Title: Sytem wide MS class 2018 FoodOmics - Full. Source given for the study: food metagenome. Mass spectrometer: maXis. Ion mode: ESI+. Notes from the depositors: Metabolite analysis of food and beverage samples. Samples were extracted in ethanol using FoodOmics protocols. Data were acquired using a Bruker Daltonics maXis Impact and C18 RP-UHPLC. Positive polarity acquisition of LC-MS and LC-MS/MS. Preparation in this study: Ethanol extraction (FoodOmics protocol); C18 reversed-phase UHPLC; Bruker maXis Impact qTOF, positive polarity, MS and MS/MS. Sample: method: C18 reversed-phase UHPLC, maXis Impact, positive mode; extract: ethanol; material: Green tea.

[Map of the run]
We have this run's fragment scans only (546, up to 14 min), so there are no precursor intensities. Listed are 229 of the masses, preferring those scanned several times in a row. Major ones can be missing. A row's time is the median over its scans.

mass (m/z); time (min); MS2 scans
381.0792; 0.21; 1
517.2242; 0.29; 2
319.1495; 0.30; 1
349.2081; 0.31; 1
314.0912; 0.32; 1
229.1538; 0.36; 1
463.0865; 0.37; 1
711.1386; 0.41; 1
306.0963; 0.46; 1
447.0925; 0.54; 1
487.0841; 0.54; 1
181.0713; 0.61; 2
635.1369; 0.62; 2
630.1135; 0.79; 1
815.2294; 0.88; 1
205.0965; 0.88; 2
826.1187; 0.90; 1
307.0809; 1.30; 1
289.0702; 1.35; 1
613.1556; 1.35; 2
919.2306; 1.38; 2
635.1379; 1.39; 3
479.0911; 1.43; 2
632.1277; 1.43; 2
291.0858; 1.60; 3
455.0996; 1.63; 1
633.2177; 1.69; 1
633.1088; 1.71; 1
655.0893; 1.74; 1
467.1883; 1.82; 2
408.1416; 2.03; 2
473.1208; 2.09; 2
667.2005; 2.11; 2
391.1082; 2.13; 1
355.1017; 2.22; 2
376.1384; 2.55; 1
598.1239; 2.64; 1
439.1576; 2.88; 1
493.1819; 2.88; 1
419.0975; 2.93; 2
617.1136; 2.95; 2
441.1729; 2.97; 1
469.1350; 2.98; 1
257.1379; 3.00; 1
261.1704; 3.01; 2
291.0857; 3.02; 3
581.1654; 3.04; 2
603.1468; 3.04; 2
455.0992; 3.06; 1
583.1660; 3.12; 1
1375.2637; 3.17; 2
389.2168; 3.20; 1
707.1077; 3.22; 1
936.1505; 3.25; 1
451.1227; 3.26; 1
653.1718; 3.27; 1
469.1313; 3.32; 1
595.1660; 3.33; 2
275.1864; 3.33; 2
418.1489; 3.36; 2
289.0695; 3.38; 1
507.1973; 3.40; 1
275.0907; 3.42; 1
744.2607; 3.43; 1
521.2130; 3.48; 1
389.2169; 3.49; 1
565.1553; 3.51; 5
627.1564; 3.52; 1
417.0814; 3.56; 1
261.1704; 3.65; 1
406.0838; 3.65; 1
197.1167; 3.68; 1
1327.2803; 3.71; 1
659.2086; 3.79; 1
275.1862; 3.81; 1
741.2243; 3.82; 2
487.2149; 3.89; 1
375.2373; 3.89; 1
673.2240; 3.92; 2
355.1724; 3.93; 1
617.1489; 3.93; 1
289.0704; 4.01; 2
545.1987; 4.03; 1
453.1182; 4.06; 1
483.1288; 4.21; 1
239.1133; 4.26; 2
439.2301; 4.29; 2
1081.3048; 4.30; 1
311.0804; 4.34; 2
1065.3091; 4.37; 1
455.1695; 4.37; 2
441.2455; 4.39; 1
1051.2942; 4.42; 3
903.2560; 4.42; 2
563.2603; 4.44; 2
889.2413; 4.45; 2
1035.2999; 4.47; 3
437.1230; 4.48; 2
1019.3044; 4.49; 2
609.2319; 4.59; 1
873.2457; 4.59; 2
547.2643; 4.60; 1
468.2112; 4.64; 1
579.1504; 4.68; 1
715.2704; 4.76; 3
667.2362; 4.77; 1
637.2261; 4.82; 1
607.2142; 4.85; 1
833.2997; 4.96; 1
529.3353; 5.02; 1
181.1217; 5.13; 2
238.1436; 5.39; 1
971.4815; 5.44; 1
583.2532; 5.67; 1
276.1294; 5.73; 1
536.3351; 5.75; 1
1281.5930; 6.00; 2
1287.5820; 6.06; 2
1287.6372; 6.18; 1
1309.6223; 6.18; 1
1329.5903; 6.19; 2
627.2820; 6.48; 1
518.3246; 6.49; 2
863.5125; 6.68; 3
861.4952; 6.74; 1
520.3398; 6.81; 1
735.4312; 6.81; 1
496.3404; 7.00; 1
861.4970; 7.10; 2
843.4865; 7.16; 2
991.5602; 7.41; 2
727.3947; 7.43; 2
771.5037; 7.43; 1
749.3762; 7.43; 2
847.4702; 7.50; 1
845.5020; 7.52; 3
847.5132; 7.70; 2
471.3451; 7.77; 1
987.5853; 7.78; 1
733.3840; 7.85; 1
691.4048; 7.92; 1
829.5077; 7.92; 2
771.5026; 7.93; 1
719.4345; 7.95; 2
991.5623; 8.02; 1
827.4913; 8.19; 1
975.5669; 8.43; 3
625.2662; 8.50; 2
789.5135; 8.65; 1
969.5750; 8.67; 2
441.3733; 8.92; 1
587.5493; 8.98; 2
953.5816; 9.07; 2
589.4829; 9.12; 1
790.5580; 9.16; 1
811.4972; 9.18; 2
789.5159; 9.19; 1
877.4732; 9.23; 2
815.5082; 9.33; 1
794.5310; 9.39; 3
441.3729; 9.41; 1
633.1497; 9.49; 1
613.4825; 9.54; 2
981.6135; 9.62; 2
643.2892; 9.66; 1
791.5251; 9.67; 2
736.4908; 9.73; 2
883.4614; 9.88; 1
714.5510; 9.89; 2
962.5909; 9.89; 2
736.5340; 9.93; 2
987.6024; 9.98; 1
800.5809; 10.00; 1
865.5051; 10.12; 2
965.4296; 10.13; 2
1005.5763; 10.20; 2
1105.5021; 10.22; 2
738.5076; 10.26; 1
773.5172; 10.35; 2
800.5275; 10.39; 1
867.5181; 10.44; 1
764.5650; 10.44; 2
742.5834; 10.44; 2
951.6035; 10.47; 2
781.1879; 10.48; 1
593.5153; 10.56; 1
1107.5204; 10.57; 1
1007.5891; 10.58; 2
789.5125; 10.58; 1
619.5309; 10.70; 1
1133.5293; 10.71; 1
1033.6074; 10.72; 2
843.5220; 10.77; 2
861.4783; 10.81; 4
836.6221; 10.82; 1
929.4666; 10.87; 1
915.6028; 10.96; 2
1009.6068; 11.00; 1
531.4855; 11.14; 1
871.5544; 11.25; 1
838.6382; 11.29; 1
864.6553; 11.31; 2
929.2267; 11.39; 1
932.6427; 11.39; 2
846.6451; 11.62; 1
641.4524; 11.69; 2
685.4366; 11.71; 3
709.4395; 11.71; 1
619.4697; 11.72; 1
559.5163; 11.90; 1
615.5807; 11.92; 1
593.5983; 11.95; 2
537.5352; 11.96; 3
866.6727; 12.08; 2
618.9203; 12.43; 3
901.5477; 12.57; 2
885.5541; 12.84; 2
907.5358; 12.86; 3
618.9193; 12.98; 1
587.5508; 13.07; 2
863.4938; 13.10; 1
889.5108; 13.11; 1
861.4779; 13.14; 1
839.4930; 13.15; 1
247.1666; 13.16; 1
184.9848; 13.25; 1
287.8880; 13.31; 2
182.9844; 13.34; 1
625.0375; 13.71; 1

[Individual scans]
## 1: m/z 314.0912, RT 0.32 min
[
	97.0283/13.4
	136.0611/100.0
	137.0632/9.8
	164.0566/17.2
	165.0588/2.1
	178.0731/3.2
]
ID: [M+H]+ of 5'-Deoxy-5'-(methylsulfinyl)adenosine (C11H15N5O4S); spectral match. CS(=O)CC1OC(n2cnc3c(N)ncnc32)C(O)C1O. Belongs to Nucleosides, nucleotides, and analogues / 5'-deoxyribonucleosides.
Annotated peaks:
  97.0283: C5H5O2+
  164.0566: C6H6N5O+

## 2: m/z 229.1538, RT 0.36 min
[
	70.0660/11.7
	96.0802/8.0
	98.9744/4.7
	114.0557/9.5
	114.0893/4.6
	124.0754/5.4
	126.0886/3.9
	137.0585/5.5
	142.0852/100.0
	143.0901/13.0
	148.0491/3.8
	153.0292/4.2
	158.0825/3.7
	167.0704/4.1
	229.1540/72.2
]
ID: Tentatively Tmap, CC(C(=O)N1CCCC1C(=O)[O-])[N+](C)(C)C (C11H21N2O3, [M]+).
Candidates, with the chance of each:
  Tmap, CC(C(=O)N1CCCC1C(=O)[O-])[N+](C)(C)C as [M]+: 0.67
  C[N+](C)(C)CCC(=O)N1CCCC1C(=O)O as [M]+ (in silico): 0.03
  not listed: 0.30
Annotated peaks:
  70.0660: C4H8N+
  96.0802: C6H10N+
  114.0557: C5H8NO2+
  124.0754: C7H10NO+
  137.0585: C8H9O2+
  142.0852: C7H12NO2+ (C4H9NO lost)
  229.1540: precursor

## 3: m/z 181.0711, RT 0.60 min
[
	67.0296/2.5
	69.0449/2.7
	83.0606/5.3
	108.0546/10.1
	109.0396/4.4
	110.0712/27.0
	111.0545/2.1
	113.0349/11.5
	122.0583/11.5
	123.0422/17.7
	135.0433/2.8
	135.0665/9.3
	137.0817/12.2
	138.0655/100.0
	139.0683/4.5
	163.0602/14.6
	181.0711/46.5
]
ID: Level 2: Theobromine | C7H8N4O2 | [M+H]+ | Cn1cnc2c1c(=O)[nH]c(=O)n2C Isomers are not excluded. Class: Organoheterocyclic compounds / Imidazopyrimidines.
Annotated peaks:
  67.0296: C3H3N2+
  69.0449: C3H5N2+
  83.0606: C4H7N2+ (C3H2N2O2 lost)
  108.0546: C5H6N3+ (C2H3NO2 lost)
  109.0396: C5H5N2O+ (C2H4N2O lost)
  110.0712: C5H8N3+ (C2HNO2 lost)
  113.0349: C4H5N2O2+ (C3H4N2 lost)
  123.0422: C5H5N3O+•
  135.0665: C6H7N4+ (CH2O2 lost)
  137.0817: C6H9N4+ (CO2 lost)
  138.0655: C6H8N3O+ (HNCO lost)
  163.0602: C7H7N4O+ (H2O lost)
  181.0711: precursor

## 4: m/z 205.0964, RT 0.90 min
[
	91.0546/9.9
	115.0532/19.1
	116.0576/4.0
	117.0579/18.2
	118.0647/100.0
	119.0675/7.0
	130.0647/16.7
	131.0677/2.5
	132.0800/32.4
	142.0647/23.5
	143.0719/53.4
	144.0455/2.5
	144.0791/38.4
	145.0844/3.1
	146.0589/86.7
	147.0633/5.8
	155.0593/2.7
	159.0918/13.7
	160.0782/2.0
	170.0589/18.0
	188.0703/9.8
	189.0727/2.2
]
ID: [M+H]+ of Tryptophan (C11H12N2O2); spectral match. NC(Cc1c[nH]c2ccccc12)C(=O)O Stereochemistry is not determined. (Indoles and derivatives).
Annotated peaks:
  91.0546: C7H7+
  115.0532: C9H7+ (C2H6N2O2 lost)
  117.0579: C8H7N+•
  118.0647: C8H8N+ (*c1c[nH]c2ccccc12)
  130.0647: C9H8N+ indolylmethyl (quinolinium)
  132.0800: C9H10N+ (*Cc1c[nH]c2ccccc12)
  142.0647: C10H8N+ (CH5NO2 lost)
  143.0719: C10H9N+•
  144.0791: C10H10N+ (CH3NO2 lost)
  146.0589: C9H8NO+ (C2H5NO lost)
  159.0918: C10H11N2+ tryptophan immonium
  170.0589: C11H8NO+ (H2O + NH3 lost)
  188.0703: C11H10NO2+ (NH3 lost)

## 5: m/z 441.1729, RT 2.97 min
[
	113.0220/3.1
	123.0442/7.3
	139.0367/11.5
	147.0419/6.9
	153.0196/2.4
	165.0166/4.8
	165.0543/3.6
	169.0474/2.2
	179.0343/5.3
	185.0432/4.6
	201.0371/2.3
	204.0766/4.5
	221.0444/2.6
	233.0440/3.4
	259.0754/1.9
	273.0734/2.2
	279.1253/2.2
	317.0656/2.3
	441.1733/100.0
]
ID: Tentatively COc1cc(CCCO)ccc1OC(CO)COC1OC(CO)C(O)C(O)C1O or a related isomer (C19H30O10, [M+Na]+).
Candidates for C19H30O10 [M+Na]+, with the chance of each:
  COc1cc(CCCO)ccc1OC(CO)COC1OC(CO)C(O)C(O)C1O: 0.10
  not listed: 0.90
Annotated peaks:
  113.0220: C5H5O3+
  123.0442: C7H7O2+
  139.0367: C5H8NaO3+
  147.0419: C7H8NaO2+
  165.0166: C8H5O4+
  165.0543: C9H9O3+
  169.0474: C6H10NaO4+
  179.0343: C9H7O4+
  185.0432: C8H9O5+
  204.0766: C12H12O3+•
  221.0444: C11H9O5+
  233.0440: C12H9O5+
  441.1733: precursor

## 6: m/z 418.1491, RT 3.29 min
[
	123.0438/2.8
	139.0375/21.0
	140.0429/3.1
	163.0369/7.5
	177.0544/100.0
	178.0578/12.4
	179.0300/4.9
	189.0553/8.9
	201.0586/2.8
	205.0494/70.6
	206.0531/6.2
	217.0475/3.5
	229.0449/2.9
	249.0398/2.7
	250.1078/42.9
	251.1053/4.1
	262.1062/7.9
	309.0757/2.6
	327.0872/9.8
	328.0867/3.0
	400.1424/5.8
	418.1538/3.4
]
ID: Putatively N-ethyl-2-pyrrolidinone substituted flavan-3-ols (three hydroxy groups on B-ring) (C21H23NO8, [M+H]+): CCN1C(=O)CCC1c1c(O)cc(O)c2c1OC(c1cc(O)c(O)c(O)c1)C(O)C2. Compound class: Flavonoids.
Annotated peaks:
  123.0438: C7H7O2+
  139.0375: C7H7O3+
  177.0544: C10H9O3+
  189.0553: C11H9O3+
  201.0586: C5H13O8+
  205.0494: C11H9O4+
  217.0475: C12H9O4+
  250.1078: C13H16NO4+

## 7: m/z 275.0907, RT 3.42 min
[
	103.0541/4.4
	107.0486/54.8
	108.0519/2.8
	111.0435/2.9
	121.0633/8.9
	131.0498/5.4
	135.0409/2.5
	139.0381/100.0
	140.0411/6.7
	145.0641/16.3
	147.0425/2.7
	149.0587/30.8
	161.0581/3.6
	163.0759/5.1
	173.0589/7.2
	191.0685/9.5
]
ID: [M+H]+, C15H14O5, c1(C2Oc3cc(O)cc(O)c3CC2O)ccc(O)cc1, Afzelechin [level 2] No standard was run, so an isomer is possible. (Phenylpropanoids and polyketides > Flavonoids).
Annotated peaks:
  103.0541: C8H7+
  107.0486: C7H7O+ hydroxybenzyl
  111.0435: C6H7O2+
  121.0633: C8H9O+
  139.0381: C7H7O3+
  145.0641: C10H9O+
  147.0425: C9H7O2+
  149.0587: C9H9O2+
  161.0581: C10H9O2+
  163.0759: C10H11O2+
  173.0589: C11H9O2+
  191.0685: C11H11O3+ (C4H4O2 lost)

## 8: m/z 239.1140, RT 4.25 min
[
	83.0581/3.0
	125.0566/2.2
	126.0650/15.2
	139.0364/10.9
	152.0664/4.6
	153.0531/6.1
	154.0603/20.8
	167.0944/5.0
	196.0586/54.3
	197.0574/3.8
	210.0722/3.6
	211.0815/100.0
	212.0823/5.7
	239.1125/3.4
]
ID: Tentatively 8-Ethoxycaffeine, CCOc1nc2c(c(=O)n(C)c(=O)n2C)n1C (C10H14N4O3, [M+H]+). Class: Imidazopyrimidines.
Candidates for C10H14N4O3 [M+H]+, with the chance of each:
  8-Ethoxycaffeine, CCOc1nc2c(c(=O)n(C)c(=O)n2C)n1C: 0.69
  not listed: 0.31
Annotated peaks:
  126.0650: C5H8N3O+
  139.0364: C5H5N3O2+•
  153.0531: C8H9O3+ (C2H6N4 lost)
  154.0603: C6H8N3O2+ (C4H7NO lost)
  196.0586: C7H8N4O3+•
  211.0815: C8H11N4O3+ (C2H4 lost)
  239.1125: precursor

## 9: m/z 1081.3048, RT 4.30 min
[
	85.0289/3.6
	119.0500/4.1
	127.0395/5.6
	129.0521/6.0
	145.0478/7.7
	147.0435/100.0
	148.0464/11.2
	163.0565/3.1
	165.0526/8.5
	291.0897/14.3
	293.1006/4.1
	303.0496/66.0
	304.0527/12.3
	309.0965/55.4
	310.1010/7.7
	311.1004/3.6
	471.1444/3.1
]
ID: Tentatively CC1OC(OCC2OC(Oc3c(-c4ccc(O)c(O)c4)oc4cc(O)cc(O)c4c3=O)C(OC(=O)C=Cc3ccc(O)cc3)C(OC3OC(CO)C(O)C(O)C3O)C2O)C(O)C(OC2OC(CO)C(O)C(O)C2O)C1O or a related isomer (C48H56O28, [M+H]+). Class: Flavonoids.
Candidates for C48H56O28 [M+H]+, with the chance of each:
  CC1OC(OCC2OC(Oc3c(-c4ccc(O)c(O)c4)oc4cc(O)cc(O)c4c3=O)C(OC(=O)C=Cc3ccc(O)cc3)C(OC3OC(CO)C(O)C(O)C3O)C2O)C(O)C(OC2OC(CO)C(O)C(O)C2O)C1O: 0.11
  not listed: 0.89
Annotated peaks:
  127.0395: C6H7O3+
  145.0478: C6H9O4+
  147.0435: C9H7O2+
  291.0897: C8H19O11+
  293.1006: C15H17O6+
  303.0496: C15H11O7+
  309.0965: C15H17O7+

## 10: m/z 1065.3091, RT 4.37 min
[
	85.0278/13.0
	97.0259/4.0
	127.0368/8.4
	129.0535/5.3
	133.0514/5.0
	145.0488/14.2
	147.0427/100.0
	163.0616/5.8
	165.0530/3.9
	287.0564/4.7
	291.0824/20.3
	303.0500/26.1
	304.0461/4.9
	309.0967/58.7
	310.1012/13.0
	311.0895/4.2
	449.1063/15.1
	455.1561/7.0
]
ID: Tentatively CC1OC(Oc2cc(O)c3c(=O)c(OC4OC(COC5OC(C)C(OC(=O)C=Cc6ccc(O)cc6)C(OC6OC(CO)C(O)C(O)C6O)C5O)C(O)C(O)C4O)c(-c4ccc(O)c(O)c4)oc3c2)C(O)C(O)C1O or a related isomer (C48H56O27, [M+H]+). Class: Flavonoids.
Annotated peaks:
  85.0278: C4H5O2+
  129.0535: C6H9O3+
  145.0488: C6H9O4+
  147.0427: C9H7O2+
  303.0500: C15H11O7+
  309.0967: C15H17O7+
  311.0895: C18H15O5+
  449.1063: C21H21O11+

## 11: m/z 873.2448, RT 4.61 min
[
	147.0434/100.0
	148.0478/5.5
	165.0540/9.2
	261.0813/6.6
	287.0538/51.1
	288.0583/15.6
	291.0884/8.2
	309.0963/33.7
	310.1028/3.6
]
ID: camellikaempferoside A, C41H44O21, [M+H]+, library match (level 2). SMILES CC1OC(OCC2OC(Oc3c(-c4ccc(O)cc4)oc4cc(O)cc(O)c4c3=O)C(OC(=O)C=Cc3ccc(O)cc3)C(OC3OCC(O)C(O)C3O)C2O)C(O)C(O)C1O Isomers are not excluded. Class: Phenylpropanoids and polyketides > Flavonoids.
Annotated peaks:
  147.0434: C9H7O2+
  165.0540: C9H9O3+
  261.0813: C7H17O10+
  287.0538: C15H11O6+
  309.0963: C15H17O7+

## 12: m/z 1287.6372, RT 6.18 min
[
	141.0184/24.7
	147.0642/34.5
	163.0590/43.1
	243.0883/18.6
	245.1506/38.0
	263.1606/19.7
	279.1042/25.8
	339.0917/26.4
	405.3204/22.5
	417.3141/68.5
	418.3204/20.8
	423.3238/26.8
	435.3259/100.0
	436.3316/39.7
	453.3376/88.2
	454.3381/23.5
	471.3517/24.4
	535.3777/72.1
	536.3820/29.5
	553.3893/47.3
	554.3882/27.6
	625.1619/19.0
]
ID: Tentatively Floratheasaponin E, CC=C(C)C(=O)OC1C(OC(=O)C(C)=CC)C2(CO)C(CC1(C)C)C1=CCC3C4(C)CCC(OC5OC(C(=O)O)C(O)C(OC6OCC(O)C(O)C6OC6OC(C)C(O)C(O)C6O)C5OC5OC(CO)C(O)C(O)C5O)C(C)(C)C4CCC3(C)C1(C)C(O)C2O or a related isomer (C63H98O27, [M+H]+). Class: Prenol lipids.
Candidates for C63H98O27 [M+H]+, with the chance of each:
  Floratheasaponin E, CC=C(C)C(=O)OC1C(OC(=O)C(C)=CC)C2(CO)C(CC1(C)C)C1=CCC3C4(C)CCC(OC5OC(C(=O)O)C(O)C(OC6OCC(O)C(O)C6OC6OC(C)C(O)C(O)C6O)C5OC5OC(CO)C(O)C(O)C5O)C(C)(C)C4CCC3(C)C1(C)C(O)C2O: 0.16
  not listed: 0.84
Annotated peaks:
  141.0184: C6H5O4+
  147.0642: C6H11O4+
  163.0590: C6H11O5+
  279.1042: C11H19O8+
  339.0917: C12H19O11+
  405.3204: C22H45O6+
  417.3141: C30H41O+
  423.3238: C29H43O2+
  435.3259: C30H43O2+

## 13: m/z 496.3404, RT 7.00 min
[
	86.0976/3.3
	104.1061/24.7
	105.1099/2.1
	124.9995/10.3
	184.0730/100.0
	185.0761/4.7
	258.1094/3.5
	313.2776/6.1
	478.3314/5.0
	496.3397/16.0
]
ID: Level 3: LPC 16:0 | C24H50NO7P | [M+H]+.
Annotated peaks:
  104.1061: C5H14NO+
  124.9995: C2H6O4P+
  184.0730: C5H15NO4P+
  496.3397: precursor

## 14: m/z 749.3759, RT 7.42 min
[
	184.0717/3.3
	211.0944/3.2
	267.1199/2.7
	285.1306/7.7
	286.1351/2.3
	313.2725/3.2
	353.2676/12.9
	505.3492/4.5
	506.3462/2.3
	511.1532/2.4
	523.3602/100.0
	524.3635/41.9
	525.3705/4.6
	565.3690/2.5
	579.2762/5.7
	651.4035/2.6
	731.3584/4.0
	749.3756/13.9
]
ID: A weak lead: SQDG 25:1;O2, C34H62O14S, [M+Na]+. This ion alone may not settle the call.
Annotated peaks:
  353.2676: C21H37O4+
  579.2762: C25H48NaO11S+
  749.3756: precursor

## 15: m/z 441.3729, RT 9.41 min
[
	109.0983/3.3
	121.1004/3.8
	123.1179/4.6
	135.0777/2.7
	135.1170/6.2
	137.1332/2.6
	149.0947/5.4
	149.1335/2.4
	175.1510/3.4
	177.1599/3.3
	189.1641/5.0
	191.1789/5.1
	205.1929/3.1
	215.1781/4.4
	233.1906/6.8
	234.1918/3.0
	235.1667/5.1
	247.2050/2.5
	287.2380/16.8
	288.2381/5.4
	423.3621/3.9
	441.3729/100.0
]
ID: Likely 11-oxo-alpha-amyrin, CC1CCC2(C)CCC3(C)C(=CC(=O)C4C5(C)CCC(O)C(C)(C)C5CCC43C)C2C1C (C30H48O2, [M+H]+). Class: Prenol lipids.
Candidates for C30H48O2 [M+H]+, with the chance of each:
  11-oxo-alpha-amyrin, CC1CCC2(C)CCC3(C)C(=CC(=O)C4C5(C)CCC(O)C(C)(C)C5CCC43C)C2C1C: 0.70
  11-oxo-beta-amyrin, CC1(C)CCC2(C)CCC3(C)C(=CC(=O)C4C5(C)CCC(O)C(C)(C)C5CCC43C)C2C1: 0.16
  not listed: 0.14
Annotated peaks:
  121.1004: C9H13+
  135.1170: C10H15+
  149.0947: C10H13O+
  189.1641: C14H21+
  191.1789: C14H23+
  205.1929: C15H25+
  215.1781: C16H23+
  233.1906: C16H25O+
  235.1667: C15H23O2+
  247.2050: C17H27O+
  287.2380: C20H31O+
  423.3621: C30H47O+ (H2O lost)
  441.3729: precursor

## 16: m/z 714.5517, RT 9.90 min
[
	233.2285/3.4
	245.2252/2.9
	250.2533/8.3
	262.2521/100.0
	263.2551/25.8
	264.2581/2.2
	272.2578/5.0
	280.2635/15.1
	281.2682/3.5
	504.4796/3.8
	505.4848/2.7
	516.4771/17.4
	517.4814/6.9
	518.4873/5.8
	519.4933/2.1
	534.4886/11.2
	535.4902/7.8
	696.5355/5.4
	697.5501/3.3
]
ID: A weak lead: HexCer 34:2;O3, C40H75NO9, [M+H]+.
Annotated peaks:
  250.2533: C17H32N+
  262.2521: C18H32N+
  272.2578: C16H34NO2+
  280.2635: C18H34NO+
  516.4771: C34H62NO2+
  518.4873: C34H64NO2+
  534.4886: C34H64NO3+
  696.5355: C40H74NO8+ (H2O lost)

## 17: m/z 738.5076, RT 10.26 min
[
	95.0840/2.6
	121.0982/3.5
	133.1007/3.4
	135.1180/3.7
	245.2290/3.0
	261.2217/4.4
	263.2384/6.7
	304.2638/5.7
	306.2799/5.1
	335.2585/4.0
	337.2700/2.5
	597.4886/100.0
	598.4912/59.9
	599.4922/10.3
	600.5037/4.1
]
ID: [M+H]+ of PE 36:5, C41H72NO8P (rule-based lipid annotation). Only the total of carbons and double bonds is known.
Annotated peaks:
  261.2217: C18H29O+
  304.2638: C20H34NO+
  306.2799: C20H36NO+
  597.4886: C39H65O4+
  598.4912: C35H69NO4P+

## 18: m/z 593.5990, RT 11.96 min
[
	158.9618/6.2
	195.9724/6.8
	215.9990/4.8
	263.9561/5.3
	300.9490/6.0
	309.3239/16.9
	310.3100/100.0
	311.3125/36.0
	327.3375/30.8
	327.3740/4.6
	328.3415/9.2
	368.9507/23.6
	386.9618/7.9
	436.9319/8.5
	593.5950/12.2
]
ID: Likely CCCCCCCCCCCCCCCCCC(=O)NCCNC(=O)CCCCCCCCCCCCCCCCC or a close isomer (C38H76N2O2, [M+H]+). Class: Fatty Acyls.
Annotated peaks:
  309.3239: C20H41N2+
  310.3100: C20H40NO+
  327.3375: C20H43N2O+
  327.3740: C21H47N2+
  593.5950: precursor

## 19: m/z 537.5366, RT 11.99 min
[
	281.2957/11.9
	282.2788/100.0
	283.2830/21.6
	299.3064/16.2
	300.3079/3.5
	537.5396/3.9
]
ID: Tentatively N-[2-(hexadecanoylamino)ethyl]hexadecanamide, CCCCCCCCCCCCCCCC(=O)NCCNC(=O)CCCCCCCCCCCCCCC or a related isomer (C34H68N2O2, [M+H]+). Class: Fatty Acyls.
Annotated peaks:
  281.2957: C18H37N2+
  282.2788: C18H36NO+
  299.3064: C18H39N2O+

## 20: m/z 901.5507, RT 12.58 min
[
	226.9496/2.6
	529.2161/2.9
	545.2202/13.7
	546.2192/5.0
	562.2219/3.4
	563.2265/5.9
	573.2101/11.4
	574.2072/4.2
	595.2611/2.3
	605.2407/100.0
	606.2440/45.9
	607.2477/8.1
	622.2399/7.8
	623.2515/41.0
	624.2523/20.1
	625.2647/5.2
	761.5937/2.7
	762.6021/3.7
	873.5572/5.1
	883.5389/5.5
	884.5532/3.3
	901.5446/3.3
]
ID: Tentatively C=Cc1c(C)c2cc3nc(c4c5[nH]c(cc6nc(cc1[nH]2)C(C=O)=C6CC)c(C)c5C(=O)C4(O)C(=O)OC)C(CCC(=O)OCC=C(C)CCCC(C)CCCC(C)CCCC(C)C)C3C or a related isomer (C55H72N4O7, [M+H]+). Class: Tetrapyrroles and derivatives.
Annotated peaks:
  545.2202: C33H29N4O4+
  546.2192: C30H32N3O7+
  563.2265: C33H31N4O5+
  573.2101: C34H29N4O5+
  605.2407: C35H33N4O6+
  623.2515: C35H35N4O7+
  625.2647: C35H37N4O7+
  883.5389: C55H71N4O6+ (H2O lost)
  901.5446: precursor

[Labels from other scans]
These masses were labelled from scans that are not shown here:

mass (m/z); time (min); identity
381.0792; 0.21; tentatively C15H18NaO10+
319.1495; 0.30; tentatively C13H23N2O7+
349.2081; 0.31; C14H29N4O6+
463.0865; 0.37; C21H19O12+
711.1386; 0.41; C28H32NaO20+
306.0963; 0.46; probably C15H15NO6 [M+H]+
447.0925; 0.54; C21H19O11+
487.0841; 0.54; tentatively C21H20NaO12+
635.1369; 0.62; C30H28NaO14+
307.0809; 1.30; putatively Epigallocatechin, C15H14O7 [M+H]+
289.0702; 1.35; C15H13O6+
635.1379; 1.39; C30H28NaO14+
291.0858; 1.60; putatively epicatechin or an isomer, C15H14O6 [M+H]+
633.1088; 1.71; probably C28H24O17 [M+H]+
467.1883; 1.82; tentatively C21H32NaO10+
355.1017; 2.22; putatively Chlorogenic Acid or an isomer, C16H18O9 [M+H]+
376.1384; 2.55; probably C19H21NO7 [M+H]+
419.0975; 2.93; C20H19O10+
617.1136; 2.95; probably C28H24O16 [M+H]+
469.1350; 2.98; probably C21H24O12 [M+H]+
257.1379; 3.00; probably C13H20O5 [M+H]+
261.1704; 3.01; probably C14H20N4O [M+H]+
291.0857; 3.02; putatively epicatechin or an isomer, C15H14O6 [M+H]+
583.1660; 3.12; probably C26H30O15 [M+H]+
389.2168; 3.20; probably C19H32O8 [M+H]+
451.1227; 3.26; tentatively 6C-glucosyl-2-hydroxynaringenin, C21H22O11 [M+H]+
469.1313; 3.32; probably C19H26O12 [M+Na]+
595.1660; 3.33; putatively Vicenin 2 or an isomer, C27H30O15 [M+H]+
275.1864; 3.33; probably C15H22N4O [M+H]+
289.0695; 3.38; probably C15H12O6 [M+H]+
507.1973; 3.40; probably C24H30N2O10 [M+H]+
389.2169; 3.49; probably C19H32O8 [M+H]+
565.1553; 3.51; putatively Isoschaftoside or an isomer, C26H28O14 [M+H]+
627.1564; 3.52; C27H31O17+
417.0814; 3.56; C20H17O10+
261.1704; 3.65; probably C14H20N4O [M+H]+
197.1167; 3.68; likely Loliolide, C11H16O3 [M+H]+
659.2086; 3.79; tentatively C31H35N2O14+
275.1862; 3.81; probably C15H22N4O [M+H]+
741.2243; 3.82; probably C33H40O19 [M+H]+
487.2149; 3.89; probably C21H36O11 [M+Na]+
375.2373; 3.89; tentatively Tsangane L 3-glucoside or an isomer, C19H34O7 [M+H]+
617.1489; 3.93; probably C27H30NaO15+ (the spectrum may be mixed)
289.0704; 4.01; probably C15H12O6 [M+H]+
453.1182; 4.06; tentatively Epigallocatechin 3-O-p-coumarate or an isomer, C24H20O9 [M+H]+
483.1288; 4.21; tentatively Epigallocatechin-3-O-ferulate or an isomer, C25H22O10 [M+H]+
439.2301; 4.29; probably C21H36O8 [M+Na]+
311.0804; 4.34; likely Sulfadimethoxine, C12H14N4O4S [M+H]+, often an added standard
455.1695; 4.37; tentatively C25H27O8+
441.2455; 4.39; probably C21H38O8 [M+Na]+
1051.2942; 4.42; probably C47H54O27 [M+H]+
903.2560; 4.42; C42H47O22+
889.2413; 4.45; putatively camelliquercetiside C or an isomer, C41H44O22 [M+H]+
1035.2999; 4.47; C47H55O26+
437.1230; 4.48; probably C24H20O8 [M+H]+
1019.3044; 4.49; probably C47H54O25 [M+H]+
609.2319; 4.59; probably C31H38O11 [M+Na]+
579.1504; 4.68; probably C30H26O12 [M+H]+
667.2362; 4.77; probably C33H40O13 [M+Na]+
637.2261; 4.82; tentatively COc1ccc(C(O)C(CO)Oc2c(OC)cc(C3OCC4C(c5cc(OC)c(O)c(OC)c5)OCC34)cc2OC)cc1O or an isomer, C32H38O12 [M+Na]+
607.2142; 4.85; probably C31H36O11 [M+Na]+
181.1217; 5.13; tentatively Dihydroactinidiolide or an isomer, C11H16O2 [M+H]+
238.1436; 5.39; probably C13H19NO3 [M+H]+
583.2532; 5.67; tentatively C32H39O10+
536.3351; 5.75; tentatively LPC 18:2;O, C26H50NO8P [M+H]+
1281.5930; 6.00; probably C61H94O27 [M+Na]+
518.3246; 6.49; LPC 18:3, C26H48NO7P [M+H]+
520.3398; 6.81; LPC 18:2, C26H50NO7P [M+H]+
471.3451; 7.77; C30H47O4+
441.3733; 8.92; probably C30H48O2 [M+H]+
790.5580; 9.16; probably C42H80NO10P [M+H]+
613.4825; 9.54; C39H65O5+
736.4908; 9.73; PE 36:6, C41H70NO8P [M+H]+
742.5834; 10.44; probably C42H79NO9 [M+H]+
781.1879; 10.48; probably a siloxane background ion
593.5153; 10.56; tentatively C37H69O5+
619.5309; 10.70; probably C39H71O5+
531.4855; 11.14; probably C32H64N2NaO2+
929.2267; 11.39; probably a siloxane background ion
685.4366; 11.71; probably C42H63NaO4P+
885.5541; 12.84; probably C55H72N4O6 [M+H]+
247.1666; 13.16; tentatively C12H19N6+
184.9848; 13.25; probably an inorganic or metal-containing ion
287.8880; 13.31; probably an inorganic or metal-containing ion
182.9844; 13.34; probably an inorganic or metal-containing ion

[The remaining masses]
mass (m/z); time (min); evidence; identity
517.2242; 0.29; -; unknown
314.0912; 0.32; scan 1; putatively 5'-Deoxy-5'-(methylsulfinyl)adenosine, C11H15N5O4S [M+H]+
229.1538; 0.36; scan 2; tentatively Tmap, C11H21N2O3 [M]+
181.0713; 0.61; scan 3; putatively Theobromine, C7H8N4O2 [M+H]+
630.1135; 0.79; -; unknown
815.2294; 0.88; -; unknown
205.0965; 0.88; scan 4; putatively Tryptophan, C11H12N2O2 [M+H]+
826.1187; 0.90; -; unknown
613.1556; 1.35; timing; probably [2M+H]+ of the molecule that gives 307.0809 (putatively Epigallocatechin)
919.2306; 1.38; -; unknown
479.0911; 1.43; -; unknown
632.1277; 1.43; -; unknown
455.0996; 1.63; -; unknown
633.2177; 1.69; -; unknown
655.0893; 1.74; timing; probably [M+Na]+ of the molecule that gives 633.1088 (C28H24O17)
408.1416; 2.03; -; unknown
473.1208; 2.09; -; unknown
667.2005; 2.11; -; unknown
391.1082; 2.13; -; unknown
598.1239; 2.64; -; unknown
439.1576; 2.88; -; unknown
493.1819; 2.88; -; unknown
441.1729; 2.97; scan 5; tentatively COc1cc(CCCO)ccc1OC(CO)COC1OC(CO)C(O)C(O)C1O or an isomer, C19H30O10 [M+Na]+
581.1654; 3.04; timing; probably [2M+H]+ of the molecule that gives 291.0857 (putatively epicatechin or an isomer)
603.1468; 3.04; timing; probably [2M+Na]+ of the molecule that gives 291.0857 (putatively epicatechin or an isomer)
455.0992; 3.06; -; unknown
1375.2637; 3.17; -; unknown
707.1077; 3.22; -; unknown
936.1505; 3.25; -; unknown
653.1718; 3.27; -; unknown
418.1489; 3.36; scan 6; putatively N-ethyl-2-pyrrolidinone substituted flavan-3-ols (three hydroxy groups on B-ring), C21H23NO8 [M+H]+
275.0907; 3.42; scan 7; putatively Afzelechin, C15H14O5 [M+H]+
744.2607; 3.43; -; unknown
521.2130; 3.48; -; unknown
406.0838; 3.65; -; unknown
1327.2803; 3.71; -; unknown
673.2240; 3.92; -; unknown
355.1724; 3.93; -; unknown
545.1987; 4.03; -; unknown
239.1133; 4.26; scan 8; tentatively 8-Ethoxycaffeine, C10H14N4O3 [M+H]+
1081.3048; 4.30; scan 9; tentatively CC1OC(OCC2OC(Oc3c(-c4ccc(O)c(O)c4)oc4cc(O)cc(O)c4c3=O)C(OC(=O)C=Cc3ccc(O)cc3)C(OC3OC(CO)C(O)C(O)C3O)C2O)C(O)C(OC2OC(CO)C(O)C(O)C2O)C1O or an isomer, C48H56O28 [M+H]+
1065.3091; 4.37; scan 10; tentatively CC1OC(Oc2cc(O)c3c(=O)c(OC4OC(COC5OC(C)C(OC(=O)C=Cc6ccc(O)cc6)C(OC6OC(CO)C(O)C(O)C6O)C5O)C(O)C(O)C4O)c(-c4ccc(O)c(O)c4)oc3c2)C(O)C(O)C1O or an isomer, C48H56O27 [M+H]+
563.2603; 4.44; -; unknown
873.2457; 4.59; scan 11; putatively camellikaempferoside A or an isomer, C41H44O21 [M+H]+
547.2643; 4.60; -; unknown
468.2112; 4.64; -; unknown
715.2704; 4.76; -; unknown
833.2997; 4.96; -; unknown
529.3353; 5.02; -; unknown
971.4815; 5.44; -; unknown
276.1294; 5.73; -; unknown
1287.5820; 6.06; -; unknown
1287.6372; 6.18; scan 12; tentatively Floratheasaponin E or an isomer, C63H98O27 [M+H]+
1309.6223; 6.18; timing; probably [M+Na]+ of the molecule that gives 1287.6372 (tentatively Floratheasaponin E or an isomer)
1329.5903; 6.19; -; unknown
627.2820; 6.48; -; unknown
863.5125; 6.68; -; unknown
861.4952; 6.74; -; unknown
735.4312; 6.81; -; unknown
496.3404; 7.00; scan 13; LPC 16:0, C24H50NO7P [M+H]+
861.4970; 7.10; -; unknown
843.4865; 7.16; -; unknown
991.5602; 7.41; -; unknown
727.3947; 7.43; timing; probably [M+H]+ of the molecule that gives 749.3762 (tentatively SQDG 25:1;O2)
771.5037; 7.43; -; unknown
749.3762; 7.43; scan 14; tentatively SQDG 25:1;O2, C34H62O14S [M+Na]+
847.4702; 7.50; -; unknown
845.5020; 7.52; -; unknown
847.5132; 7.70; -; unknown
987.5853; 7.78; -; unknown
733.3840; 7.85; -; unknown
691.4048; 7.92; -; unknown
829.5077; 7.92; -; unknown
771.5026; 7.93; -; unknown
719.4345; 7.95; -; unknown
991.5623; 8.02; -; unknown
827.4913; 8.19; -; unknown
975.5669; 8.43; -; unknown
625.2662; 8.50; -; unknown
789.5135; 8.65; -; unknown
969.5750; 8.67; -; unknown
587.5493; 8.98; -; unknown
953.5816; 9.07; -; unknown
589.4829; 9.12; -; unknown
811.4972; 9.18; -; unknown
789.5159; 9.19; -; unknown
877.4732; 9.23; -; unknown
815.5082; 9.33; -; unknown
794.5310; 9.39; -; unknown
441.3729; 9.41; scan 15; likely 11-oxo-alpha-amyrin, C30H48O2 [M+H]+
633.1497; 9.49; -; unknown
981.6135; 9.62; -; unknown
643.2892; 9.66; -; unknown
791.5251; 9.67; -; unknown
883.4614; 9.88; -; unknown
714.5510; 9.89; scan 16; tentatively HexCer 34:2;O3, C40H75NO9 [M+H]+
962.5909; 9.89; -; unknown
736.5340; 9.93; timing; probably [M+Na]+ of the molecule that gives 714.5510 (tentatively HexCer 34:2;O3)
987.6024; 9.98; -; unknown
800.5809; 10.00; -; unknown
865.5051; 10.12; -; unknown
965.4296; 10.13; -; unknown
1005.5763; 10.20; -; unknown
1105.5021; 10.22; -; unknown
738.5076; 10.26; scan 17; PE 36:5, C41H72NO8P [M+H]+
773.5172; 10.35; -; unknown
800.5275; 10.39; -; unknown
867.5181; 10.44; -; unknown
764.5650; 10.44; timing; probably [M+Na]+ of the molecule that gives 742.5834 (C42H79NO9)
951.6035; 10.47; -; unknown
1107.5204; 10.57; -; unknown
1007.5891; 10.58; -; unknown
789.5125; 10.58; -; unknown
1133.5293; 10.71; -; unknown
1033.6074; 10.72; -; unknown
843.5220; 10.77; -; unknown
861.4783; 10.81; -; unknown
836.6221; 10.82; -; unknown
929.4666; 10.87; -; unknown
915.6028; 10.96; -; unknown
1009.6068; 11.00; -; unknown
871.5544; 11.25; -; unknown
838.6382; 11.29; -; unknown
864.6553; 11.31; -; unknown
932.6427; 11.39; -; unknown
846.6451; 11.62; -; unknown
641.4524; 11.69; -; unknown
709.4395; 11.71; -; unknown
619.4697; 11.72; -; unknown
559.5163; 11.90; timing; probably [M+Na]+ of the molecule that gives 537.5352 (tentatively N-[2-(hexadecanoylamino)ethyl]hexadecanamide or an isomer), usually a lab contaminant
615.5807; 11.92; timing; probably [M+Na]+ of the molecule that gives 593.5983 (C38H76N2O2), usually a lab contaminant
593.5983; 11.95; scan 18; likely CCCCCCCCCCCCCCCCCC(=O)NCCNC(=O)CCCCCCCCCCCCCCCCC or an isomer, C38H76N2O2 [M+H]+, usually a lab contaminant
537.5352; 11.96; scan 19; tentatively N-[2-(hexadecanoylamino)ethyl]hexadecanamide or an isomer, C34H68N2O2 [M+H]+, usually a lab contaminant
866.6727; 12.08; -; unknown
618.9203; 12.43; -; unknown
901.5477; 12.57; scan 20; tentatively C=Cc1c(C)c2cc3nc(c4c5[nH]c(cc6nc(cc1[nH]2)C(C=O)=C6CC)c(C)c5C(=O)C4(O)C(=O)OC)C(CCC(=O)OCC=C(C)CCCC(C)CCCC(C)CCCC(C)C)C3C or an isomer, C55H72N4O7 [M+H]+
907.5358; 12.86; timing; probably [M+Na]+ of the molecule that gives 885.5541 (C55H72N4O6)
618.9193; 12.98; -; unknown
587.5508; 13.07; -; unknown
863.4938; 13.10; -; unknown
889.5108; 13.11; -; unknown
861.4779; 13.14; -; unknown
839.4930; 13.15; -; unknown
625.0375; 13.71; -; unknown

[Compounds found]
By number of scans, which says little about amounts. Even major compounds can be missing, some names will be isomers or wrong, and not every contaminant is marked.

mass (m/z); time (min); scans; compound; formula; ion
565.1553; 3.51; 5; putatively Isoschaftoside or an isomer; C26H28O14; [M+H]+
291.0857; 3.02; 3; putatively epicatechin or an isomer; C15H14O6; [M+H]+
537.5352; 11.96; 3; tentatively N-[2-(hexadecanoylamino)ethyl]hexadecanamide or an isomer, usually a lab contaminant; C34H68N2O2; [M+H]+
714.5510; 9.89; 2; tentatively HexCer 34:2;O3; C40H75NO9; [M+H]+
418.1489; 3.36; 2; putatively N-ethyl-2-pyrrolidinone substituted flavan-3-ols (three hydroxy groups on B-ring); C21H23NO8; [M+H]+
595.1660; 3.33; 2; putatively Vicenin 2 or an isomer; C27H30O15; [M+H]+
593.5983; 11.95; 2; likely CCCCCCCCCCCCCCCCCC(=O)NCCNC(=O)CCCCCCCCCCCCCCCCC or an isomer, usually a lab contaminant; C38H76N2O2; [M+H]+
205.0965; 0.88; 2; putatively Tryptophan; C11H12N2O2; [M+H]+
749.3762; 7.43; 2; tentatively SQDG 25:1;O2; C34H62O14S; [M+Na]+
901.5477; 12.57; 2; tentatively C=Cc1c(C)c2cc3nc(c4c5[nH]c(cc6nc(cc1[nH]2)C(C=O)=C6CC)c(C)c5C(=O)C4(O)C(=O)OC)C(CCC(=O)OCC=C(C)CCCC(C)CCCC(C)CCCC(C)C)C3C or an isomer; C55H72N4O7; [M+H]+
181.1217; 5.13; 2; tentatively Dihydroactinidiolide or an isomer; C11H16O2; [M+H]+
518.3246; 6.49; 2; LPC 18:3; C26H48NO7P; [M+H]+
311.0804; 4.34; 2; likely Sulfadimethoxine, often an added standard; C12H14N4O4S; [M+H]+
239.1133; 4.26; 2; tentatively 8-Ethoxycaffeine; C10H14N4O3; [M+H]+
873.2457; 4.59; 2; putatively camellikaempferoside A or an isomer; C41H44O21; [M+H]+
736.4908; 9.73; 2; PE 36:6; C41H70NO8P; [M+H]+
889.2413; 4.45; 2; putatively camelliquercetiside C or an isomer; C41H44O22; [M+H]+
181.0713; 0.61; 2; putatively Theobromine; C7H8N4O2; [M+H]+
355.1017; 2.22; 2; putatively Chlorogenic Acid or an isomer; C16H18O9; [M+H]+
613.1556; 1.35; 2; putatively Epigallocatechin; C15H14O7; probably [2M+H]+
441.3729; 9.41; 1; likely 11-oxo-alpha-amyrin; C30H48O2; [M+H]+
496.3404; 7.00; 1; LPC 16:0; C24H50NO7P; [M+H]+
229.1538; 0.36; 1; tentatively Tmap; C11H21N2O3; [M]+
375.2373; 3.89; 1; tentatively Tsangane L 3-glucoside or an isomer; C19H34O7; [M+H]+
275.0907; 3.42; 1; putatively Afzelechin; C15H14O5; [M+H]+
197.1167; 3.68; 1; likely Loliolide; C11H16O3; [M+H]+
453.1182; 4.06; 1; tentatively Epigallocatechin 3-O-p-coumarate or an isomer; C24H20O9; [M+H]+
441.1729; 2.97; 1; tentatively COc1cc(CCCO)ccc1OC(CO)COC1OC(CO)C(O)C(O)C1O or an isomer; C19H30O10; [M+Na]+
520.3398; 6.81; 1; LPC 18:2; C26H50NO7P; [M+H]+
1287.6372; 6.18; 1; tentatively Floratheasaponin E or an isomer; C63H98O27; [M+H]+
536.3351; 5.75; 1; tentatively LPC 18:2;O; C26H50NO8P; [M+H]+
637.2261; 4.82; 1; tentatively COc1ccc(C(O)C(CO)Oc2c(OC)cc(C3OCC4C(c5cc(OC)c(O)c(OC)c5)OCC34)cc2OC)cc1O or an isomer; C32H38O12; [M+Na]+
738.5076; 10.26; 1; PE 36:5; C41H72NO8P; [M+H]+
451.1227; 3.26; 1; tentatively 6C-glucosyl-2-hydroxynaringenin; C21H22O11; [M+H]+
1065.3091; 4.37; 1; tentatively CC1OC(Oc2cc(O)c3c(=O)c(OC4OC(COC5OC(C)C(OC(=O)C=Cc6ccc(O)cc6)C(OC6OC(CO)C(O)C(O)C6O)C5O)C(O)C(O)C4O)c(-c4ccc(O)c(O)c4)oc3c2)C(O)C(O)C1O or an isomer; C48H56O27; [M+H]+
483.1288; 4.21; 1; tentatively Epigallocatechin-3-O-ferulate or an isomer; C25H22O10; [M+H]+
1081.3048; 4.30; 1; tentatively CC1OC(OCC2OC(Oc3c(-c4ccc(O)c(O)c4)oc4cc(O)cc(O)c4c3=O)C(OC(=O)C=Cc3ccc(O)cc3)C(OC3OC(CO)C(O)C(O)C3O)C2O)C(O)C(OC2OC(CO)C(O)C(O)C2O)C1O or an isomer; C48H56O28; [M+H]+
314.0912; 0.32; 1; putatively 5'-Deoxy-5'-(methylsulfinyl)adenosine; C11H15N5O4S; [M+H]+